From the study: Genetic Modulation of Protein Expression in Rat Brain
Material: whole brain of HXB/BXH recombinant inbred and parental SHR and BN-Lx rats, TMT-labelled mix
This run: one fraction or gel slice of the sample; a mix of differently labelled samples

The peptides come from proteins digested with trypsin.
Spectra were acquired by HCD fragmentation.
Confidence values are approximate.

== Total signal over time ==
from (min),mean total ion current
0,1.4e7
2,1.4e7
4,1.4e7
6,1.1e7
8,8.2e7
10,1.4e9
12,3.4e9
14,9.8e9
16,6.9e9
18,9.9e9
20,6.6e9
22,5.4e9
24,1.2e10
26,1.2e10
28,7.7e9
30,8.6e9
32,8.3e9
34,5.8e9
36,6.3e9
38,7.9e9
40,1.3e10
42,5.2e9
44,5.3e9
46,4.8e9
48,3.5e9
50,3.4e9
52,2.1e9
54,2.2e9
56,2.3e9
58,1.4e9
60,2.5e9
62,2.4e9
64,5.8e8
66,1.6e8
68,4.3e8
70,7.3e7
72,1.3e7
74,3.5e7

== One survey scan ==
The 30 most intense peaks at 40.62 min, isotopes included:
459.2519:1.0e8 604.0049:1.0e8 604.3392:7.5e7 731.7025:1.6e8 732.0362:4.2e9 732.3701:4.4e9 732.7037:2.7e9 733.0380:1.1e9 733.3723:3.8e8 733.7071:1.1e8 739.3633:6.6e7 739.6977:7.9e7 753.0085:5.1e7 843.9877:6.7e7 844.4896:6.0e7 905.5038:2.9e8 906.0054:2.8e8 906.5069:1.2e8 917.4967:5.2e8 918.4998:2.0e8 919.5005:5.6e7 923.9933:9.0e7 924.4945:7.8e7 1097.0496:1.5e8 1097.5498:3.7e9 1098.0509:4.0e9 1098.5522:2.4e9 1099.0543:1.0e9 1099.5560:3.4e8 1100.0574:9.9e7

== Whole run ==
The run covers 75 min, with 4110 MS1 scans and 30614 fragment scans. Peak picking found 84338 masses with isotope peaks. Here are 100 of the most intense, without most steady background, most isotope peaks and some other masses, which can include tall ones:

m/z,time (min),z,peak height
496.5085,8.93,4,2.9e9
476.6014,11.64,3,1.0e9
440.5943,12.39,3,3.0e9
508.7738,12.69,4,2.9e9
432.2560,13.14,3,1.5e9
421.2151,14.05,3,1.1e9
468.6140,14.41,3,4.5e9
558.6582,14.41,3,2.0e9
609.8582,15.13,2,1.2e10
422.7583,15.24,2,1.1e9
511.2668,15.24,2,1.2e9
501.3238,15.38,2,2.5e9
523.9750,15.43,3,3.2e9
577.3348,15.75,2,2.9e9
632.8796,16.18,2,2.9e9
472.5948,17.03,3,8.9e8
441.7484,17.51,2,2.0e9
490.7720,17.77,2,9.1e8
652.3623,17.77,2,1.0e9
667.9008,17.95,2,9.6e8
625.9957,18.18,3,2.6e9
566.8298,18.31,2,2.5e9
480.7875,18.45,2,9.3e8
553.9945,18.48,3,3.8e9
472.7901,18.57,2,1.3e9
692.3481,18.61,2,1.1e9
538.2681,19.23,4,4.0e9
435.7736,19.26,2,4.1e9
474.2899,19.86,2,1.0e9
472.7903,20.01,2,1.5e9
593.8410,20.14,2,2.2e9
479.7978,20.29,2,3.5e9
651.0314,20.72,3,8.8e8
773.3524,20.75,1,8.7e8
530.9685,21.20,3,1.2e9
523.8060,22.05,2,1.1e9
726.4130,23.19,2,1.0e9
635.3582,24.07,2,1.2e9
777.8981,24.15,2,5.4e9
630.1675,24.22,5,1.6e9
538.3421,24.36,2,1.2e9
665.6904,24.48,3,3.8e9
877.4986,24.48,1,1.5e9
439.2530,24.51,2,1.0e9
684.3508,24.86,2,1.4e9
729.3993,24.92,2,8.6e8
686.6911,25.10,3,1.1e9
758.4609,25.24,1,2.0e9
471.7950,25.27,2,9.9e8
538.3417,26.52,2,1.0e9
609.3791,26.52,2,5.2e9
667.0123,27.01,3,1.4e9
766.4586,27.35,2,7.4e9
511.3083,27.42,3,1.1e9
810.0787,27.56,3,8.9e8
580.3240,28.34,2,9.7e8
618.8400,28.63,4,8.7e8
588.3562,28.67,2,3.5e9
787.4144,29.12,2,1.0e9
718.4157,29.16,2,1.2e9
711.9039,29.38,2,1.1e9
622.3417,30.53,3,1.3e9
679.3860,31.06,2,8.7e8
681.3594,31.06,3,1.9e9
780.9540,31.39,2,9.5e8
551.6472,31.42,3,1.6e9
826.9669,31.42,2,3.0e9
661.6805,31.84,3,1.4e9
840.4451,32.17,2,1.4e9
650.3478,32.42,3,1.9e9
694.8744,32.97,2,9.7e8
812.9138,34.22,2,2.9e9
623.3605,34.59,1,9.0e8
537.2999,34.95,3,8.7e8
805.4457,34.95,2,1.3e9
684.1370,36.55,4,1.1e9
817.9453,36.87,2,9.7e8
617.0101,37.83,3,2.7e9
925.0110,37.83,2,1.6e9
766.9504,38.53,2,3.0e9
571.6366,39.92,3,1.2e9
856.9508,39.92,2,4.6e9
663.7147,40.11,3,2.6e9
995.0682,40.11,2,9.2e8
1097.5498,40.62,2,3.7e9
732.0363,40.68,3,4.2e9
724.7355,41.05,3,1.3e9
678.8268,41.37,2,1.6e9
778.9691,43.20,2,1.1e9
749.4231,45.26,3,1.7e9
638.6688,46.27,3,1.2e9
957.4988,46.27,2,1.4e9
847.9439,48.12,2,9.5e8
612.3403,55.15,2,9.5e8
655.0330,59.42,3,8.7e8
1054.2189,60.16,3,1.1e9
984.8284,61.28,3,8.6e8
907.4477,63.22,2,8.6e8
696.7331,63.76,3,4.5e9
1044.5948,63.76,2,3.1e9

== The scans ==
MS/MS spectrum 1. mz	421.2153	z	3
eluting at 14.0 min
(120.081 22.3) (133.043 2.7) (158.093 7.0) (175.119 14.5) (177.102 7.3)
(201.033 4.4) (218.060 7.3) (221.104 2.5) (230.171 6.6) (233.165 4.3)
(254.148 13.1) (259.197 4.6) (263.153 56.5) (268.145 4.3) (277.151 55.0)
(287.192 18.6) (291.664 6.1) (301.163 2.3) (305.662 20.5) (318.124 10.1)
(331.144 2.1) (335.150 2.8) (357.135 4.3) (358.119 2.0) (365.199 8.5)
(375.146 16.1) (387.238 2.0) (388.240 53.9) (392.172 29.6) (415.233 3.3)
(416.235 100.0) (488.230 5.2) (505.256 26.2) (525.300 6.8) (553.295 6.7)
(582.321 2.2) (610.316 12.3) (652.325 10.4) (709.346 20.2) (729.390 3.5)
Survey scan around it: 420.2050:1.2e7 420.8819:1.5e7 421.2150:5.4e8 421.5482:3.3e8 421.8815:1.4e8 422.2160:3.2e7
Leading candidate: [TMT6plex]-GEHGFIGC[Carbamidomethyl]R
Conf.: 99%
Other contenders: -
From: Fascin (Fscn1, P85845)
Fragment matches: 175.119 y1; 335.150 y2; 392.172 y3; 505.256 y4; 652.325 y5; 709.346 y6; 488.230 y8 2+; 287.192 b1; 416.235 b2; 553.295 b3; 277.151 b3 2+; 610.316 b4; 305.662 b4 2+; 158.093 y1-NH3; 318.124 y2-NH3; 375.146 y3-NH3; 268.145 b3-H2O 2+; 259.197 a1; 388.240 a2; 525.300 a3; 582.321 a4; 218.060 GC[Carbamidomethyl] internal; 331.144 IGC[Carbamidomethyl] internal; 120.081 F immonium; 133.043 C(cam) immonium; 230.171 tag ion

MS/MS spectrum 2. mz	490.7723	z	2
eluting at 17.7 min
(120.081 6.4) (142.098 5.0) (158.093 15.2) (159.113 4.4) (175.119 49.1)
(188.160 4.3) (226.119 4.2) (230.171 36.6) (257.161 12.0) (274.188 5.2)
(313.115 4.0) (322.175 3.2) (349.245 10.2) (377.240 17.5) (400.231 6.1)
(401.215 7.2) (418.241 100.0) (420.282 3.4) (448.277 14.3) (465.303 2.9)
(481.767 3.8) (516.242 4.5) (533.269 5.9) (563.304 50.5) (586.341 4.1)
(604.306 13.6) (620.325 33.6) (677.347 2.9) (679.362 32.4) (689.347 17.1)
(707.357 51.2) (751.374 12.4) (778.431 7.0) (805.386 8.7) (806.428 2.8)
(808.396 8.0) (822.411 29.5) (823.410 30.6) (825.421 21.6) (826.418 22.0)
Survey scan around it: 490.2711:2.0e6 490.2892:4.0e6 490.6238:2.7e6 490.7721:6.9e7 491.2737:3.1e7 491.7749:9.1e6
Leading candidate: [TMT6plex]-FADGSVR
Conf.: 99%
Other contenders: -
From: Succinate dehydrogenase [ubiquinone] flavoprotein subunit, mitochondrial (Sdha, Q920L2)
Fragment matches: 175.119 y1; 274.188 y2; 418.241 y4; 533.269 y5; 604.306 y6; 377.240 b1; 448.277 b2; 563.304 b3; 620.325 b4; 707.357 b5; 806.428 b6; 158.093 y1-NH3; 257.161 y2-NH3; 400.231 y4-H2O; 401.215 y4-NH3; 516.242 y5-NH3; 689.347 b5-H2O; 349.245 a1; 420.282 a2; 679.362 a5; 778.431 a6; 481.767 precursor-H2O 2+; 120.081 F immonium; 230.171 tag ion

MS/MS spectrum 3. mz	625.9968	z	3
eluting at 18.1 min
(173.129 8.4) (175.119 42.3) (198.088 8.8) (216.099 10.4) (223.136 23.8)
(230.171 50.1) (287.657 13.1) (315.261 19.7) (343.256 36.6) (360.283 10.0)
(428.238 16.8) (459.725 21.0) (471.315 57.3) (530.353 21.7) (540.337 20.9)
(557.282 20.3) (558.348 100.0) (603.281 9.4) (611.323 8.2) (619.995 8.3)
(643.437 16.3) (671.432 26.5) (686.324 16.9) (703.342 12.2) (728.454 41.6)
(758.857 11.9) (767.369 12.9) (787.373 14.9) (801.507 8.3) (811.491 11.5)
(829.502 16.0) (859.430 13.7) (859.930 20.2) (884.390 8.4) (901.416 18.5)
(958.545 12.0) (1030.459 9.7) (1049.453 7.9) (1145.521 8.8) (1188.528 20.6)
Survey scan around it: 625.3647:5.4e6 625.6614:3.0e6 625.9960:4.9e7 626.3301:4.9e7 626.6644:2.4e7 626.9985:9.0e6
Leading candidate: [TMT6plex]-LQSIGTENTEENRR
Conf.: 99%
Other contenders: -
From: Fructose-bisphosphate aldolase A (Aldoa, P05065)
Fragment matches: 175.119 y1; 223.136 y3 2+; 287.657 y4 2+; 459.725 y7 2+; 603.281 y10 2+; 767.369 y13 2+; 343.256 b1; 471.315 b2; 558.348 b3; 671.432 b4; 728.454 b5; 829.502 b6; 958.545 b7; 428.238 y3-NH3; 557.282 y4-NH3; 686.324 y5-NH3; 787.373 y6-NH3; 901.416 y7-NH3; 1030.459 y8-NH3; 1188.528 y10-NH3; 758.857 y13-NH3 2+; 540.337 b3-H2O; 811.491 b6-H2O; 315.261 a1; 530.353 a3; 643.437 a4; 801.507 a6; 619.995 precursor-H2O 3+; 198.088 QS-H2O internal; 216.099 QS internal; 230.171 tag ion

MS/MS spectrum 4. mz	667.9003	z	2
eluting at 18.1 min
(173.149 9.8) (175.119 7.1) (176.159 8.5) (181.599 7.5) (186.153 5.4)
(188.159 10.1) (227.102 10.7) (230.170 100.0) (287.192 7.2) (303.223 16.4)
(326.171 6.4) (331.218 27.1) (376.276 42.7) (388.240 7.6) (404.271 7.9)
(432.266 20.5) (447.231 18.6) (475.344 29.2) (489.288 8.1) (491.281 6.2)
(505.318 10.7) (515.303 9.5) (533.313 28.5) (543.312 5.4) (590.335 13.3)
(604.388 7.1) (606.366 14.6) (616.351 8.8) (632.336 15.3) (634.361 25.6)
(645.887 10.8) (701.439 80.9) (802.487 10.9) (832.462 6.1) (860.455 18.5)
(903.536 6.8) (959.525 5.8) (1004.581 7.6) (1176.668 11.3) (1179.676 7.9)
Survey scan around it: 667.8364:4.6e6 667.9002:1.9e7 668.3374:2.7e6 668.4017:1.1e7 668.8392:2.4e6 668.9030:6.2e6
Leading candidate: [TMT6plex]-TTTTPEVK[TMT6plex]
Conf.: 99%
Other contenders: -
From: Microtubule-associated protein 1B (Map1b, P15205)
Fragment matches: 376.276 y1; 475.344 y2; 604.388 y3; 701.439 y4; 802.487 y5; 903.536 y6; 1004.581 y7; 331.218 b1; 432.266 b2; 533.313 b3; 634.361 b4; 860.455 b6; 959.525 b7; 515.303 b3-H2O; 616.351 b4-H2O; 303.223 a1; 404.271 a2; 505.318 a3; 606.366 a4; 832.462 a6; 227.102 PE internal; 326.171 PEV internal; 230.170 tag ion

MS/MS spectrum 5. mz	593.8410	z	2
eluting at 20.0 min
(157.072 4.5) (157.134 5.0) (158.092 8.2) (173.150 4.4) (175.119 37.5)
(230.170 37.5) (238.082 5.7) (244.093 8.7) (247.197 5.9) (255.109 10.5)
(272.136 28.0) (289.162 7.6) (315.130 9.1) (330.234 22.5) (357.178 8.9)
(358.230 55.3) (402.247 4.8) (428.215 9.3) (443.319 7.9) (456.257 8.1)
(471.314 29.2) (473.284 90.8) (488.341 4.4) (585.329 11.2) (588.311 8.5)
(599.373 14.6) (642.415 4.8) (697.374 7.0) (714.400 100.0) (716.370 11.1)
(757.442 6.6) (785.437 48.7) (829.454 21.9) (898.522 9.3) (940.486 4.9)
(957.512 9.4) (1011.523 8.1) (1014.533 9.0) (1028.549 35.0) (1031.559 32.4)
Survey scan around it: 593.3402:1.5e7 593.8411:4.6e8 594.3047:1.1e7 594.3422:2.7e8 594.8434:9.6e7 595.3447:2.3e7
Leading candidate: [TMT6plex]-QIQDAINR
Conf.: 99%
Other contenders: -
From: ATP synthase peripheral stalk subunit b, mitochondrial (Atp5pb, P19511)
Fragment matches: 175.119 y1; 289.162 y2; 402.247 y3; 473.284 y4; 588.311 y5; 716.370 y6; 829.454 y7; 358.230 b1; 471.314 b2; 599.373 b3; 714.400 b4; 785.437 b5; 898.522 b6; 158.092 y1-NH3; 272.136 y2-NH3; 456.257 y4-NH3; 697.374 b4-NH3; 330.234 a1; 443.319 a2; 757.442 a5; 585.329 precursor-NH3 2+; 244.093 QD internal; 315.130 QDA internal; 357.178 IQD internal; 428.215 IQDA internal; 230.170 tag ion

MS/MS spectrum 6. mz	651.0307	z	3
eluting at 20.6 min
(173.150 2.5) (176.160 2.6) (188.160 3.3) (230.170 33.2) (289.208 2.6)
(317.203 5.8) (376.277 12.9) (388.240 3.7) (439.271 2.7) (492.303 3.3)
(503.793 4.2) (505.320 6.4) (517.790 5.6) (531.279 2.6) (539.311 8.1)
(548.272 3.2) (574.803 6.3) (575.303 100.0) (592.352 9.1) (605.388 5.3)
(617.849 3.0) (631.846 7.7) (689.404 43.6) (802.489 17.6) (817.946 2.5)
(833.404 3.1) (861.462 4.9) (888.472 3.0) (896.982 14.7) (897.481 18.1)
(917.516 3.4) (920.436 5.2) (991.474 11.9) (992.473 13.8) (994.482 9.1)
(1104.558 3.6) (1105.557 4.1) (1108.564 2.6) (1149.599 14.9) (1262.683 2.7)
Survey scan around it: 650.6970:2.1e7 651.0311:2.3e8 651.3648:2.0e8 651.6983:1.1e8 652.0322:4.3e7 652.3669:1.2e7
Leading candidate: [TMT6plex]-SAC[Carbamidomethyl]K[TMT6plex]EDIPSEK[TMT6plex]
Conf.: 99%
Other contenders: -
From: Astrocytic phosphoprotein PEA-15 (Pea15, Q5U318)
Fragment matches: 376.277 y1; 505.320 y2; 592.352 y3; 689.404 y4; 802.489 y5; 917.516 y6; 817.946 y10 2+; 317.203 b1; 388.240 b2; 548.272 b3; 517.790 b5 2+; 1149.599 b6; 575.303 b6 2+; 1262.683 b7; 631.846 b7 2+; 289.208 a1; 230.170 tag ion

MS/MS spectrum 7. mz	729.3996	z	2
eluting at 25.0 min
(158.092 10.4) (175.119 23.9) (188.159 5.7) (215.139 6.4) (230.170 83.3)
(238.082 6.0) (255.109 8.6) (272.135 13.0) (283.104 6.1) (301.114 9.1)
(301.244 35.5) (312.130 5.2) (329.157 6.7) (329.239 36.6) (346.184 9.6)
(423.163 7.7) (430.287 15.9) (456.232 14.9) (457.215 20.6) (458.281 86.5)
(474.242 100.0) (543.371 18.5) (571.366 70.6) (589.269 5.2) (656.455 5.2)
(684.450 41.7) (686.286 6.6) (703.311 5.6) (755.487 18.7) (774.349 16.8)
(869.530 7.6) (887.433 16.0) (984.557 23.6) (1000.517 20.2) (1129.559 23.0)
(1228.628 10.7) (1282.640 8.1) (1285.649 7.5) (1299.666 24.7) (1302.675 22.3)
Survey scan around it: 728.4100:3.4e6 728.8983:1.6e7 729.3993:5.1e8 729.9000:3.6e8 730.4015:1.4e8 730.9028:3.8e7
Leading candidate: [TMT6plex]-VEIIANDQGNR
Conf.: 99%
Other contenders: -
From: Heat shock cognate 71 kDa protein (Hspa8, P63018) (or a close relative)
Fragment matches: 175.119 y1; 346.184 y3; 474.242 y4; 589.269 y5; 703.311 y6; 774.349 y7; 887.433 y8; 1000.517 y9; 1129.559 y10; 329.239 b1; 458.281 b2; 571.366 b3; 684.450 b4; 755.487 b5; 869.530 b6; 984.557 b7; 158.092 y1-NH3; 272.135 y2-NH3; 329.157 y3-NH3; 456.232 y4-H2O; 457.215 y4-NH3; 686.286 y6-NH3; 301.244 a1; 430.287 a2; 543.371 a3; 656.455 a4; 301.114 AND internal; 230.170 tag ion

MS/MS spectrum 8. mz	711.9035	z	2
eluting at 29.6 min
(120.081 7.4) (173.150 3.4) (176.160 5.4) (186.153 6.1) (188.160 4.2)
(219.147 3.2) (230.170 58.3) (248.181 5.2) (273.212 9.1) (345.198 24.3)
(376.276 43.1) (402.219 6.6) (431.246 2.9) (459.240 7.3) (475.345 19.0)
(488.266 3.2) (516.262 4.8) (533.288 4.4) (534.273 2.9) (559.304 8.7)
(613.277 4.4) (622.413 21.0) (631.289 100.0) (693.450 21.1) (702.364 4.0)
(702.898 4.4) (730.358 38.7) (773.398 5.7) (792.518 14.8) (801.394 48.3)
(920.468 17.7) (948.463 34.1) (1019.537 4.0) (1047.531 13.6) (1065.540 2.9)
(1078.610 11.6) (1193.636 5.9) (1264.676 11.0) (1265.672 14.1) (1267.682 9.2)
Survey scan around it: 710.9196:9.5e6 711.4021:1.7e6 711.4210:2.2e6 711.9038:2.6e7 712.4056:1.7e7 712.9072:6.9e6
Leading candidate: [TMT6plex]-DGGGDVAFVK[TMT6plex]
Conf.: 99%
Other contenders: -
From: Serotransferrin (Tf, P12346)
Fragment matches: 376.276 y1; 475.345 y2; 622.413 y3; 693.450 y4; 792.518 y5; 1078.610 y9; 345.198 b1; 402.219 b2; 459.240 b3; 516.262 b4; 631.289 b5; 730.358 b6; 801.394 b7; 948.463 b8; 1047.531 b9; 613.277 b5-H2O; 431.246 a3; 488.266 a4; 702.364 a6; 773.398 a7; 920.468 a8; 1019.537 a9; 702.898 precursor-H2O 2+; 120.081 F immonium; 230.170 tag ion

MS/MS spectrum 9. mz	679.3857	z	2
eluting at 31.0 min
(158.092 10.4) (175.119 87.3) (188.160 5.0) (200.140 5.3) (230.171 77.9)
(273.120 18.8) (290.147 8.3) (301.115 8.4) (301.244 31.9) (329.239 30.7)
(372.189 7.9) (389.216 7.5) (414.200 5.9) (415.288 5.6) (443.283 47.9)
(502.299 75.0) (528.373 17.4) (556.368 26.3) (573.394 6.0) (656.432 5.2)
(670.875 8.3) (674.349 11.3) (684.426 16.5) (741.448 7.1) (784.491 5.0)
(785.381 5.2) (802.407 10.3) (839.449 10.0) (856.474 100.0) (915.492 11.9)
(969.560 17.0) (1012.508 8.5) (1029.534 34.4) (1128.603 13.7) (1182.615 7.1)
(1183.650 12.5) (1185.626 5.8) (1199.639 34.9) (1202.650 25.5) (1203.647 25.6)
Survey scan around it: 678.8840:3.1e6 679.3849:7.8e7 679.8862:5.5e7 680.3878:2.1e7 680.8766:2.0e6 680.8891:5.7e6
Leading candidate: [TMT6plex]-VNLQGDIVDR
Conf.: 99%
Other contenders: -
From: Alpha-adducin (Add1, Q63028)
Fragment matches: 175.119 y1; 290.147 y2; 389.216 y3; 502.299 y4; 674.349 y6; 802.407 y7; 915.492 y8; 1029.534 y9; 329.239 b1; 443.283 b2; 556.368 b3; 684.426 b4; 741.448 b5; 856.474 b6; 969.560 b7; 1183.650 b9; 158.092 y1-NH3; 273.120 y2-NH3; 372.189 y3-NH3; 785.381 y7-NH3; 1012.508 y9-NH3; 839.449 b6-NH3; 301.244 a1; 415.288 a2; 528.373 a3; 656.432 a4; 670.875 precursor-NH3 2+; 301.115 QGD internal; 414.200 LQGD internal; 230.171 tag ion

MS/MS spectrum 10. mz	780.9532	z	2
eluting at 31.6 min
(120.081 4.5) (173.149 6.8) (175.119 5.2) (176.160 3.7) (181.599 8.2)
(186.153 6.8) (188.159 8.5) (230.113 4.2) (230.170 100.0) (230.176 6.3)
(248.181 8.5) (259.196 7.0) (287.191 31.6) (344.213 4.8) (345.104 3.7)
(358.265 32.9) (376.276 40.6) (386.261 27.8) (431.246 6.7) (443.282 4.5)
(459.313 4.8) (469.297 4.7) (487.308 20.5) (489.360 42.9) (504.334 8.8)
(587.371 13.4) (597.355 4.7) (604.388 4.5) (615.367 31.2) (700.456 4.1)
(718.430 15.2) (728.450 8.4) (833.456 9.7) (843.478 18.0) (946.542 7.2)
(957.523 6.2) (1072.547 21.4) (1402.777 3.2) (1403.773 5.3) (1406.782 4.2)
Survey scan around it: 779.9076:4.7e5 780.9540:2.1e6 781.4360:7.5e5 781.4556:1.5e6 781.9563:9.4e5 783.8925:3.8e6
Leading candidate: [TMT6plex]-GVTQIDNDLK[TMT6plex]
Conf.: 99%
Other contenders: -
From: V-type proton ATPase subunit C 1 (Atp6v1c1, Q5FVI6)
Fragment matches: 376.276 y1; 489.360 y2; 604.388 y3; 718.430 y4; 833.456 y5; 946.542 y6; 287.191 b1; 386.261 b2; 487.308 b3; 615.367 b4; 728.450 b5; 843.478 b6; 957.523 b7; 1072.547 b8; 469.297 b3-H2O; 597.355 b4-H2O; 259.196 a1; 358.265 a2; 459.313 a3; 587.371 a4; 700.456 a5; 230.113 TQ internal; 345.104 DND internal; 230.170 tag ion

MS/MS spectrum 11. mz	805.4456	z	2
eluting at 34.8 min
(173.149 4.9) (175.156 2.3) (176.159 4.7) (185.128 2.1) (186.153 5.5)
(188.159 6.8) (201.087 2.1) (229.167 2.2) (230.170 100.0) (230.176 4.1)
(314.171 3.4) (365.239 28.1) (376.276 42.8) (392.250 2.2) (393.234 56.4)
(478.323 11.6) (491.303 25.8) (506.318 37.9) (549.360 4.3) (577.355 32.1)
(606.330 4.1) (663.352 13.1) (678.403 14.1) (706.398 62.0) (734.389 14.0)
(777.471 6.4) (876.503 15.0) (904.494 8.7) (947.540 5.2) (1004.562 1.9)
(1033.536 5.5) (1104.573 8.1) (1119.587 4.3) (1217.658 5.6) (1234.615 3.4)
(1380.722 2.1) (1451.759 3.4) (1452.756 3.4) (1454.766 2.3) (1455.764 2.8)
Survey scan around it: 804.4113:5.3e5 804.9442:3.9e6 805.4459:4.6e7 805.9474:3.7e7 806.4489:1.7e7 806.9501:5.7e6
Leading candidate: [TMT6plex]-YLAEVAAGDDK[TMT6plex]
Conf.: 99%
Other contenders: -
From: 14-3-3 protein zeta/delta (Ywhaz, P63102)
Fragment matches: 376.276 y1; 491.303 y2; 606.330 y3; 663.352 y4; 734.389 y5; 904.494 y7; 1033.536 y8; 1104.573 y9; 1217.658 y10; 393.234 b1; 506.318 b2; 577.355 b3; 706.398 b4; 876.503 b6; 947.540 b7; 1004.562 b8; 1119.587 b9; 1234.615 b10; 365.239 a1; 478.323 a2; 549.360 a3; 678.403 a4; 185.128 LA internal; 201.087 AE internal; 314.171 LAE internal; 230.170 tag ion

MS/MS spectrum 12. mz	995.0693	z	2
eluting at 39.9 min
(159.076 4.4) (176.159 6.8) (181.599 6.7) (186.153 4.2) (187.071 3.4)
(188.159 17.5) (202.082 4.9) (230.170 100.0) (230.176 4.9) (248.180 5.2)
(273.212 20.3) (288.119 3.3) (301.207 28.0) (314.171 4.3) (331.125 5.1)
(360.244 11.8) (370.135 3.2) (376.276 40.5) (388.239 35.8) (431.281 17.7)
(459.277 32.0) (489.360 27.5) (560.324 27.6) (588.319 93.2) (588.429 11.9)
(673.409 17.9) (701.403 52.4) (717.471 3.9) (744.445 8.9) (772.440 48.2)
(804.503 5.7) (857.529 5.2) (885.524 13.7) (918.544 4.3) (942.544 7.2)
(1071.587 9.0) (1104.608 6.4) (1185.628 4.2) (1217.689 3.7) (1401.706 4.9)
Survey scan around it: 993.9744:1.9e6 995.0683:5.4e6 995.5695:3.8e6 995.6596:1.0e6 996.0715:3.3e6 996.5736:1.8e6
Leading candidate: [TMT6plex]-ASAELALGENSEVLK[TMT6plex]
Conf.: 99%
Other contenders: -
From: Aspartate aminotransferase, mitochondrial (Got2, P00507)
Fragment matches: 376.276 y1; 489.360 y2; 588.429 y3; 717.471 y4; 804.503 y5; 918.544 y6; 1104.608 y8; 1217.689 y9; 301.207 b1; 388.239 b2; 459.277 b3; 588.319 b4; 701.403 b5; 772.440 b6; 885.524 b7; 942.544 b8; 1071.587 b9; 1185.628 b10; 1401.706 b12; 273.212 a1; 360.244 a2; 431.281 a3; 560.324 a4; 673.409 a5; 744.445 a6; 857.529 a7; 159.076 SA internal; 187.071 GE internal; 202.082 NS internal; 288.119 SAE internal; 314.171 AEL internal; 331.125 ENS internal; 230.170 tag ion

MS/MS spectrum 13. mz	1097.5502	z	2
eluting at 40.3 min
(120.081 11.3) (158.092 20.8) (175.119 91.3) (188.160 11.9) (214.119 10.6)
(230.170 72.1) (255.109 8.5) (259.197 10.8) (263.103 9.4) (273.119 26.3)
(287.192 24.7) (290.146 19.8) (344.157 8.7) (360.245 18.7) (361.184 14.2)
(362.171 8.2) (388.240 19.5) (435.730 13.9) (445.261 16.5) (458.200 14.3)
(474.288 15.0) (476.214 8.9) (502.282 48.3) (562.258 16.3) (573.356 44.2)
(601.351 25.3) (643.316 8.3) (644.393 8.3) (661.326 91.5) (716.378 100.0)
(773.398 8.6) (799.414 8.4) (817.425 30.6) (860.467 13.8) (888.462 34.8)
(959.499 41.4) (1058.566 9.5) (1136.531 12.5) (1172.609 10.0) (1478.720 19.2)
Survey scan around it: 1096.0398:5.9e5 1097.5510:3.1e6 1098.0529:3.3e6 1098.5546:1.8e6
Leading candidate: [TMT6plex]-GTGGVDTAAVGGVFDVSNADR
Conf.: 99%
Other contenders: -
From: Creatine kinase B-type (Ckb, P07335)
Fragment matches: 175.119 y1; 290.146 y2; 361.184 y3; 562.258 y5; 661.326 y6; 1136.531 y11; 1478.720 y15; 287.192 b1; 388.240 b2; 445.261 b3; 502.282 b4; 601.351 b5; 716.378 b6; 817.425 b7; 888.462 b8; 959.499 b9; 1058.566 b10; 1172.609 b12; 158.092 y1-NH3; 273.119 y2-NH3; 344.157 y3-NH3; 458.200 y4-NH3; 643.316 y6-H2O; 799.414 b7-H2O; 259.197 a1; 360.245 a2; 474.288 a4; 573.356 a5; 860.467 a8; 214.119 GGV internal; 263.103 FD internal; 362.171 VFD internal; 120.081 F immonium; 230.170 tag ion

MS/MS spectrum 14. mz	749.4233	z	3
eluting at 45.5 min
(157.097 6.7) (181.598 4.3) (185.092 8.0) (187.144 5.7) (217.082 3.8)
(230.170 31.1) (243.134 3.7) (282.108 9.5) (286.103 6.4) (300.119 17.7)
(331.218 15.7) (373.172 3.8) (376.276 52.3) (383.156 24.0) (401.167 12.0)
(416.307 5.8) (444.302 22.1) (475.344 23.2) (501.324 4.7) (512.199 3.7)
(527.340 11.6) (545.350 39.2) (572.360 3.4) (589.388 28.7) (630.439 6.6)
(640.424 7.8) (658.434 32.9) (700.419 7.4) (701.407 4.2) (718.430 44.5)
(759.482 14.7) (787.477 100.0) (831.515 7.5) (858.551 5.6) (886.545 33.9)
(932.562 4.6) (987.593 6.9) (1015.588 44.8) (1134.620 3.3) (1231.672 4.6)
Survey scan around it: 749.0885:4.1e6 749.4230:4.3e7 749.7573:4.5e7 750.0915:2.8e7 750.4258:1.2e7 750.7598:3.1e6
Leading candidate: [TMT6plex]-TITLEVEPSDTIENVK[TMT6plex]
Conf.: 99%
Other contenders: -
From: Ubiquitin-ribosomal protein eL40 fusion protein (Uba52, P62986) (or a close relative)
Fragment matches: 376.276 y1; 475.344 y2; 589.388 y3; 718.430 y4; 831.515 y5; 932.562 y6; 1134.620 y8; 1231.672 y9; 331.218 b1; 444.302 b2; 545.350 b3; 658.434 b4; 787.477 b5; 886.545 b6; 1015.588 b7; 572.360 y3-NH3; 700.419 y4-H2O; 701.407 y4-NH3; 527.340 b3-H2O; 640.424 b4-H2O; 416.307 a2; 630.439 a4; 759.482 a5; 858.551 a6; 987.593 a7; 157.097 PS-CO internal; 185.092 PS internal; 217.082 DT internal; 243.134 LE internal; 282.108 PSD-H2O internal; 300.119 PSD internal; 401.167 PSDT internal; 230.170 tag ion

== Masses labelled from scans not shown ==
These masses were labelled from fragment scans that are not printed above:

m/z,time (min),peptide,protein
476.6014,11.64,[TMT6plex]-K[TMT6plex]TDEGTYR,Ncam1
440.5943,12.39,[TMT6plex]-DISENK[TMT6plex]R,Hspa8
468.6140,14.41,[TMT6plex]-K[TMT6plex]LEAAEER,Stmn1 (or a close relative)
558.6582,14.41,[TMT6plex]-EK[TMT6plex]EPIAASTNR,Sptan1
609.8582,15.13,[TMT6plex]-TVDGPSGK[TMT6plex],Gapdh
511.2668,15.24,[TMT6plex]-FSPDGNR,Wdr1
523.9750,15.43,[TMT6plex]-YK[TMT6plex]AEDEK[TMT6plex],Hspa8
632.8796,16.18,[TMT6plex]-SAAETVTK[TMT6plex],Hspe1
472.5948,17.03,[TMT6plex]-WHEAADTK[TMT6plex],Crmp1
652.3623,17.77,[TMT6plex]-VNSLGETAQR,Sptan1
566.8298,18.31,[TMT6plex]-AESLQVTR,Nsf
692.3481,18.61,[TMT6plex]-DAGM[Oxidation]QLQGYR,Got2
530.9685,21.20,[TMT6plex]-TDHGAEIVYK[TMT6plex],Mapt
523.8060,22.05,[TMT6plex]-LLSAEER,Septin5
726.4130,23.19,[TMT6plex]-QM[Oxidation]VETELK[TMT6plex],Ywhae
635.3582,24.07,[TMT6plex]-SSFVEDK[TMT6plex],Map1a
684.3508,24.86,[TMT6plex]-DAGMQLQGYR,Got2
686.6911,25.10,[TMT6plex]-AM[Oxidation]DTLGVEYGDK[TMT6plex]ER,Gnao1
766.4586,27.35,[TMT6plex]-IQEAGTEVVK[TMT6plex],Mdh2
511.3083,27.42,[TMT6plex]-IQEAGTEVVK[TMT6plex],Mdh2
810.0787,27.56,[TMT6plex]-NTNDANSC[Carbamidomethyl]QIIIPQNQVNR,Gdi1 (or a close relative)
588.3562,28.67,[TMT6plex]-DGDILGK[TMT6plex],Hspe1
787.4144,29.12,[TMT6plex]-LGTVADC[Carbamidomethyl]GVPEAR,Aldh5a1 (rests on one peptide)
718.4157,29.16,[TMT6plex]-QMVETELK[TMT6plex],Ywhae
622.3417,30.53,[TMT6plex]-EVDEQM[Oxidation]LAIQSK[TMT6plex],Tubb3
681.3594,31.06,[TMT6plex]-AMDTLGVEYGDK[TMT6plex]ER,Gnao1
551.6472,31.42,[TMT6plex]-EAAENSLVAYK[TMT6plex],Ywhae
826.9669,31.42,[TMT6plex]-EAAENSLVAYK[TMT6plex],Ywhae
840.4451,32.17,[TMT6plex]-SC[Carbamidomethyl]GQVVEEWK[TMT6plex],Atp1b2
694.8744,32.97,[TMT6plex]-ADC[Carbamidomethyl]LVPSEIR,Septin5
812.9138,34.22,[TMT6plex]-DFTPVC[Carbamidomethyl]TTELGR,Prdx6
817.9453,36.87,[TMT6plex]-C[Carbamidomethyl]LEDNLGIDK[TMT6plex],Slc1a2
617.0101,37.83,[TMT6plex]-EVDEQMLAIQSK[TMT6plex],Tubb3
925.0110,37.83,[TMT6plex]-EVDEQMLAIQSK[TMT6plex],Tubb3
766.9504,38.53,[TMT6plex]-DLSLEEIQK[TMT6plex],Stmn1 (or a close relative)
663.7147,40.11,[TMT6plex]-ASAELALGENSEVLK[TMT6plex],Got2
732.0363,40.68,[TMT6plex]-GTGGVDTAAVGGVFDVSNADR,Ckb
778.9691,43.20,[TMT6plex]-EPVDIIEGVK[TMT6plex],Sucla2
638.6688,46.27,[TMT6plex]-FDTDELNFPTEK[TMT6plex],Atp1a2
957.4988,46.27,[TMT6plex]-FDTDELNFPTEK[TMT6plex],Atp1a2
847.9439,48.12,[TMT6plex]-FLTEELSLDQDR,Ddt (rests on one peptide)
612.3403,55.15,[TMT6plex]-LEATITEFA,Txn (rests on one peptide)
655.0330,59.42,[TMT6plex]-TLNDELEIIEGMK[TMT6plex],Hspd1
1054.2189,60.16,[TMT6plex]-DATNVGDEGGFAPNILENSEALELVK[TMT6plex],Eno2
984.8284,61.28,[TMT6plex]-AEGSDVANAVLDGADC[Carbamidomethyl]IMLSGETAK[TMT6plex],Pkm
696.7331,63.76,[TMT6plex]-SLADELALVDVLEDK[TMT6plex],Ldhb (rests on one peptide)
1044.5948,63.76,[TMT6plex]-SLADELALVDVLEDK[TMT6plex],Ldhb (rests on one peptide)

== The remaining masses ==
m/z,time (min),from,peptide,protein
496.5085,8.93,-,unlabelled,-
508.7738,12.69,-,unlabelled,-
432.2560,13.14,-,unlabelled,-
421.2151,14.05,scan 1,[TMT6plex]-GEHGFIGC[Carbamidomethyl]R,Fscn1
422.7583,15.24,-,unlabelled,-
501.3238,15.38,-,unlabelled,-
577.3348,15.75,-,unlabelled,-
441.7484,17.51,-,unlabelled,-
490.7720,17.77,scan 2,[TMT6plex]-FADGSVR,Sdha
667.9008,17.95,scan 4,[TMT6plex]-TTTTPEVK[TMT6plex],Map1b
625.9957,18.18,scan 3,[TMT6plex]-LQSIGTENTEENRR,Aldoa
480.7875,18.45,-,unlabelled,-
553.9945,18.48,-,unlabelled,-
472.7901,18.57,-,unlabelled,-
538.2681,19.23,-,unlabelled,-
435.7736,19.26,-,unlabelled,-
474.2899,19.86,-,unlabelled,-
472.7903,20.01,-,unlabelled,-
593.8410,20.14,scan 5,[TMT6plex]-QIQDAINR,Atp5pb
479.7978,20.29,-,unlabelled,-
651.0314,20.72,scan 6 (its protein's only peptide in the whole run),[TMT6plex]-SAC[Carbamidomethyl]K[TMT6plex]EDIPSEK[TMT6plex],Pea15 (rests on one peptide)
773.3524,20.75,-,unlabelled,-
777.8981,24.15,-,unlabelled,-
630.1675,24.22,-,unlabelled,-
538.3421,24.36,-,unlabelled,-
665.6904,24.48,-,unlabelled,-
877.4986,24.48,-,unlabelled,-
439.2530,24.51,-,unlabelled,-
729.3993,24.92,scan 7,[TMT6plex]-VEIIANDQGNR,Hspa8 (or a close relative)
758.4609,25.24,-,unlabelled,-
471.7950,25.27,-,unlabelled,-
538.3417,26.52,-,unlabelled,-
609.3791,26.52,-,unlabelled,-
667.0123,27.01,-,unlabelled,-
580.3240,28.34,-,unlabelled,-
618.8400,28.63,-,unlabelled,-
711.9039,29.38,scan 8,[TMT6plex]-DGGGDVAFVK[TMT6plex],Tf
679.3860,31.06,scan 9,[TMT6plex]-VNLQGDIVDR,Add1
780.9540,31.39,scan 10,[TMT6plex]-GVTQIDNDLK[TMT6plex],Atp6v1c1
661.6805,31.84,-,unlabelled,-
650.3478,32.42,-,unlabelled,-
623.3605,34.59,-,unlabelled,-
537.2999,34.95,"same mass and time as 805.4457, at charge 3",[TMT6plex]-YLAEVAAGDDK[TMT6plex],Ywhaz
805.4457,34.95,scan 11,[TMT6plex]-YLAEVAAGDDK[TMT6plex],Ywhaz
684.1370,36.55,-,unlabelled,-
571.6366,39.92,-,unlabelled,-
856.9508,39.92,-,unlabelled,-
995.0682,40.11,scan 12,[TMT6plex]-ASAELALGENSEVLK[TMT6plex],Got2
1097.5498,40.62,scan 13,[TMT6plex]-GTGGVDTAAVGGVFDVSNADR,Ckb
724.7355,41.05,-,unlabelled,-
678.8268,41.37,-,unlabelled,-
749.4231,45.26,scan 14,[TMT6plex]-TITLEVEPSDTIENVK[TMT6plex],Uba52 (or a close relative)
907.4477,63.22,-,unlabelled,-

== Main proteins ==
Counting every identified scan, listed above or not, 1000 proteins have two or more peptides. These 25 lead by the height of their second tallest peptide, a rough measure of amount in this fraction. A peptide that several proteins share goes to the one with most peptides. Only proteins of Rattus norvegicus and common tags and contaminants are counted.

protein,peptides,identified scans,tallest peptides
"Heat shock cognate 71 kDa protein (Hspa8, P63018)",10,20,3.9e9 3.2e9 3.0e9
"Stathmin (Stmn1, P13668)",4,13,4.5e9 3.0e9 4.9e8
"10 kDa heat shock protein, mitochondrial (Hspe1, P26772)",3,7,3.5e9 2.9e9 3.5e6
"Aspartate aminotransferase, mitochondrial (Got2, P00507)",5,33,2.6e9 1.4e9 3.6e8
"14-3-3 protein epsilon (Ywhae, P62260)",9,35,3.0e9 1.2e9 2.0e8
"Spectrin alpha chain, non-erythrocytic 1 (Sptan1, P16086)",22,39,2.0e9 1.0e9 9.1e8
"Septin-5 (Septin5, Q9JJM9)",3,4,1.1e9 9.7e8 1.8e7
"Microtubule-associated protein 1B (Map1b, P15205)",15,28,9.6e8 8.3e8 8.2e8
"Contactin-1 (Cntn1, Q63198)",3,5,7.0e8 6.8e8 1.7e7
"AP-2 complex subunit mu (Ap2m1, P84092)",4,5,5.5e8 5.5e8 6.0e6
"Endoplasmic reticulum chaperone BiP (Hspa5, P06761)",4,7,5.8e8 5.4e8 7.2e6
"Microtubule-associated protein 1A (Map1a, P34926)",10,25,1.2e9 5.1e8 2.8e8
"Heat shock protein 105 kDa (Hsph1, Q66HA8)",6,6,5.8e8 5.1e8 3.7e7
"T-complex protein 1 subunit theta (Cct8, D4ACB8)",4,4,5.5e8 4.4e8 3.1e8
"Guanine nucleotide-binding protein G(o) subunit alpha (Gnao1, P59215)",7,30,1.9e9 4.0e8 3.3e7
"Fructose-bisphosphate aldolase A (Aldoa, P05065)",3,5,2.6e9 4.0e8 6.4e6
"Cytoplasmic dynein 1 heavy chain 1 (Dync1h1, P38650)",13,17,4.0e8 3.8e8 3.0e8
"ATP synthase F(1) complex subunit alpha, mitochondrial (Atp5f1a, P15999)",9,13,6.9e9 3.8e8 2.8e8
"Plasma membrane calcium-transporting ATPase 4 (Atp2b4, Q64542)",3,11,8.6e8 3.8e8 3.1e8
"Microtubule-associated protein tau (Mapt, P19332)",4,13,1.2e9 3.6e8 9.8e6
"Protein phosphatase 2 scaffold subunit A alpha (Ppp2r1a, A0ABK0M661)",3,5,4.7e8 3.6e8 4.6e5
"14-3-3 protein theta (Ywhaq, P68255)",3,28,4.3e8 3.3e8 2.1e7
"Spectrin beta chain (Sptbn1, A6JQC5)",15,24,4.3e8 3.2e8 2.8e8
"Succinyl-CoA:3-ketoacid coenzyme A transferase 1, mitochondrial (Oxct1, B2GV06)",4,7,5.9e8 3.0e8 3.7e7
"Vesicle-fusing ATPase (Nsf, Q9QUL6)",6,6,2.5e9 3.0e8 1.6e8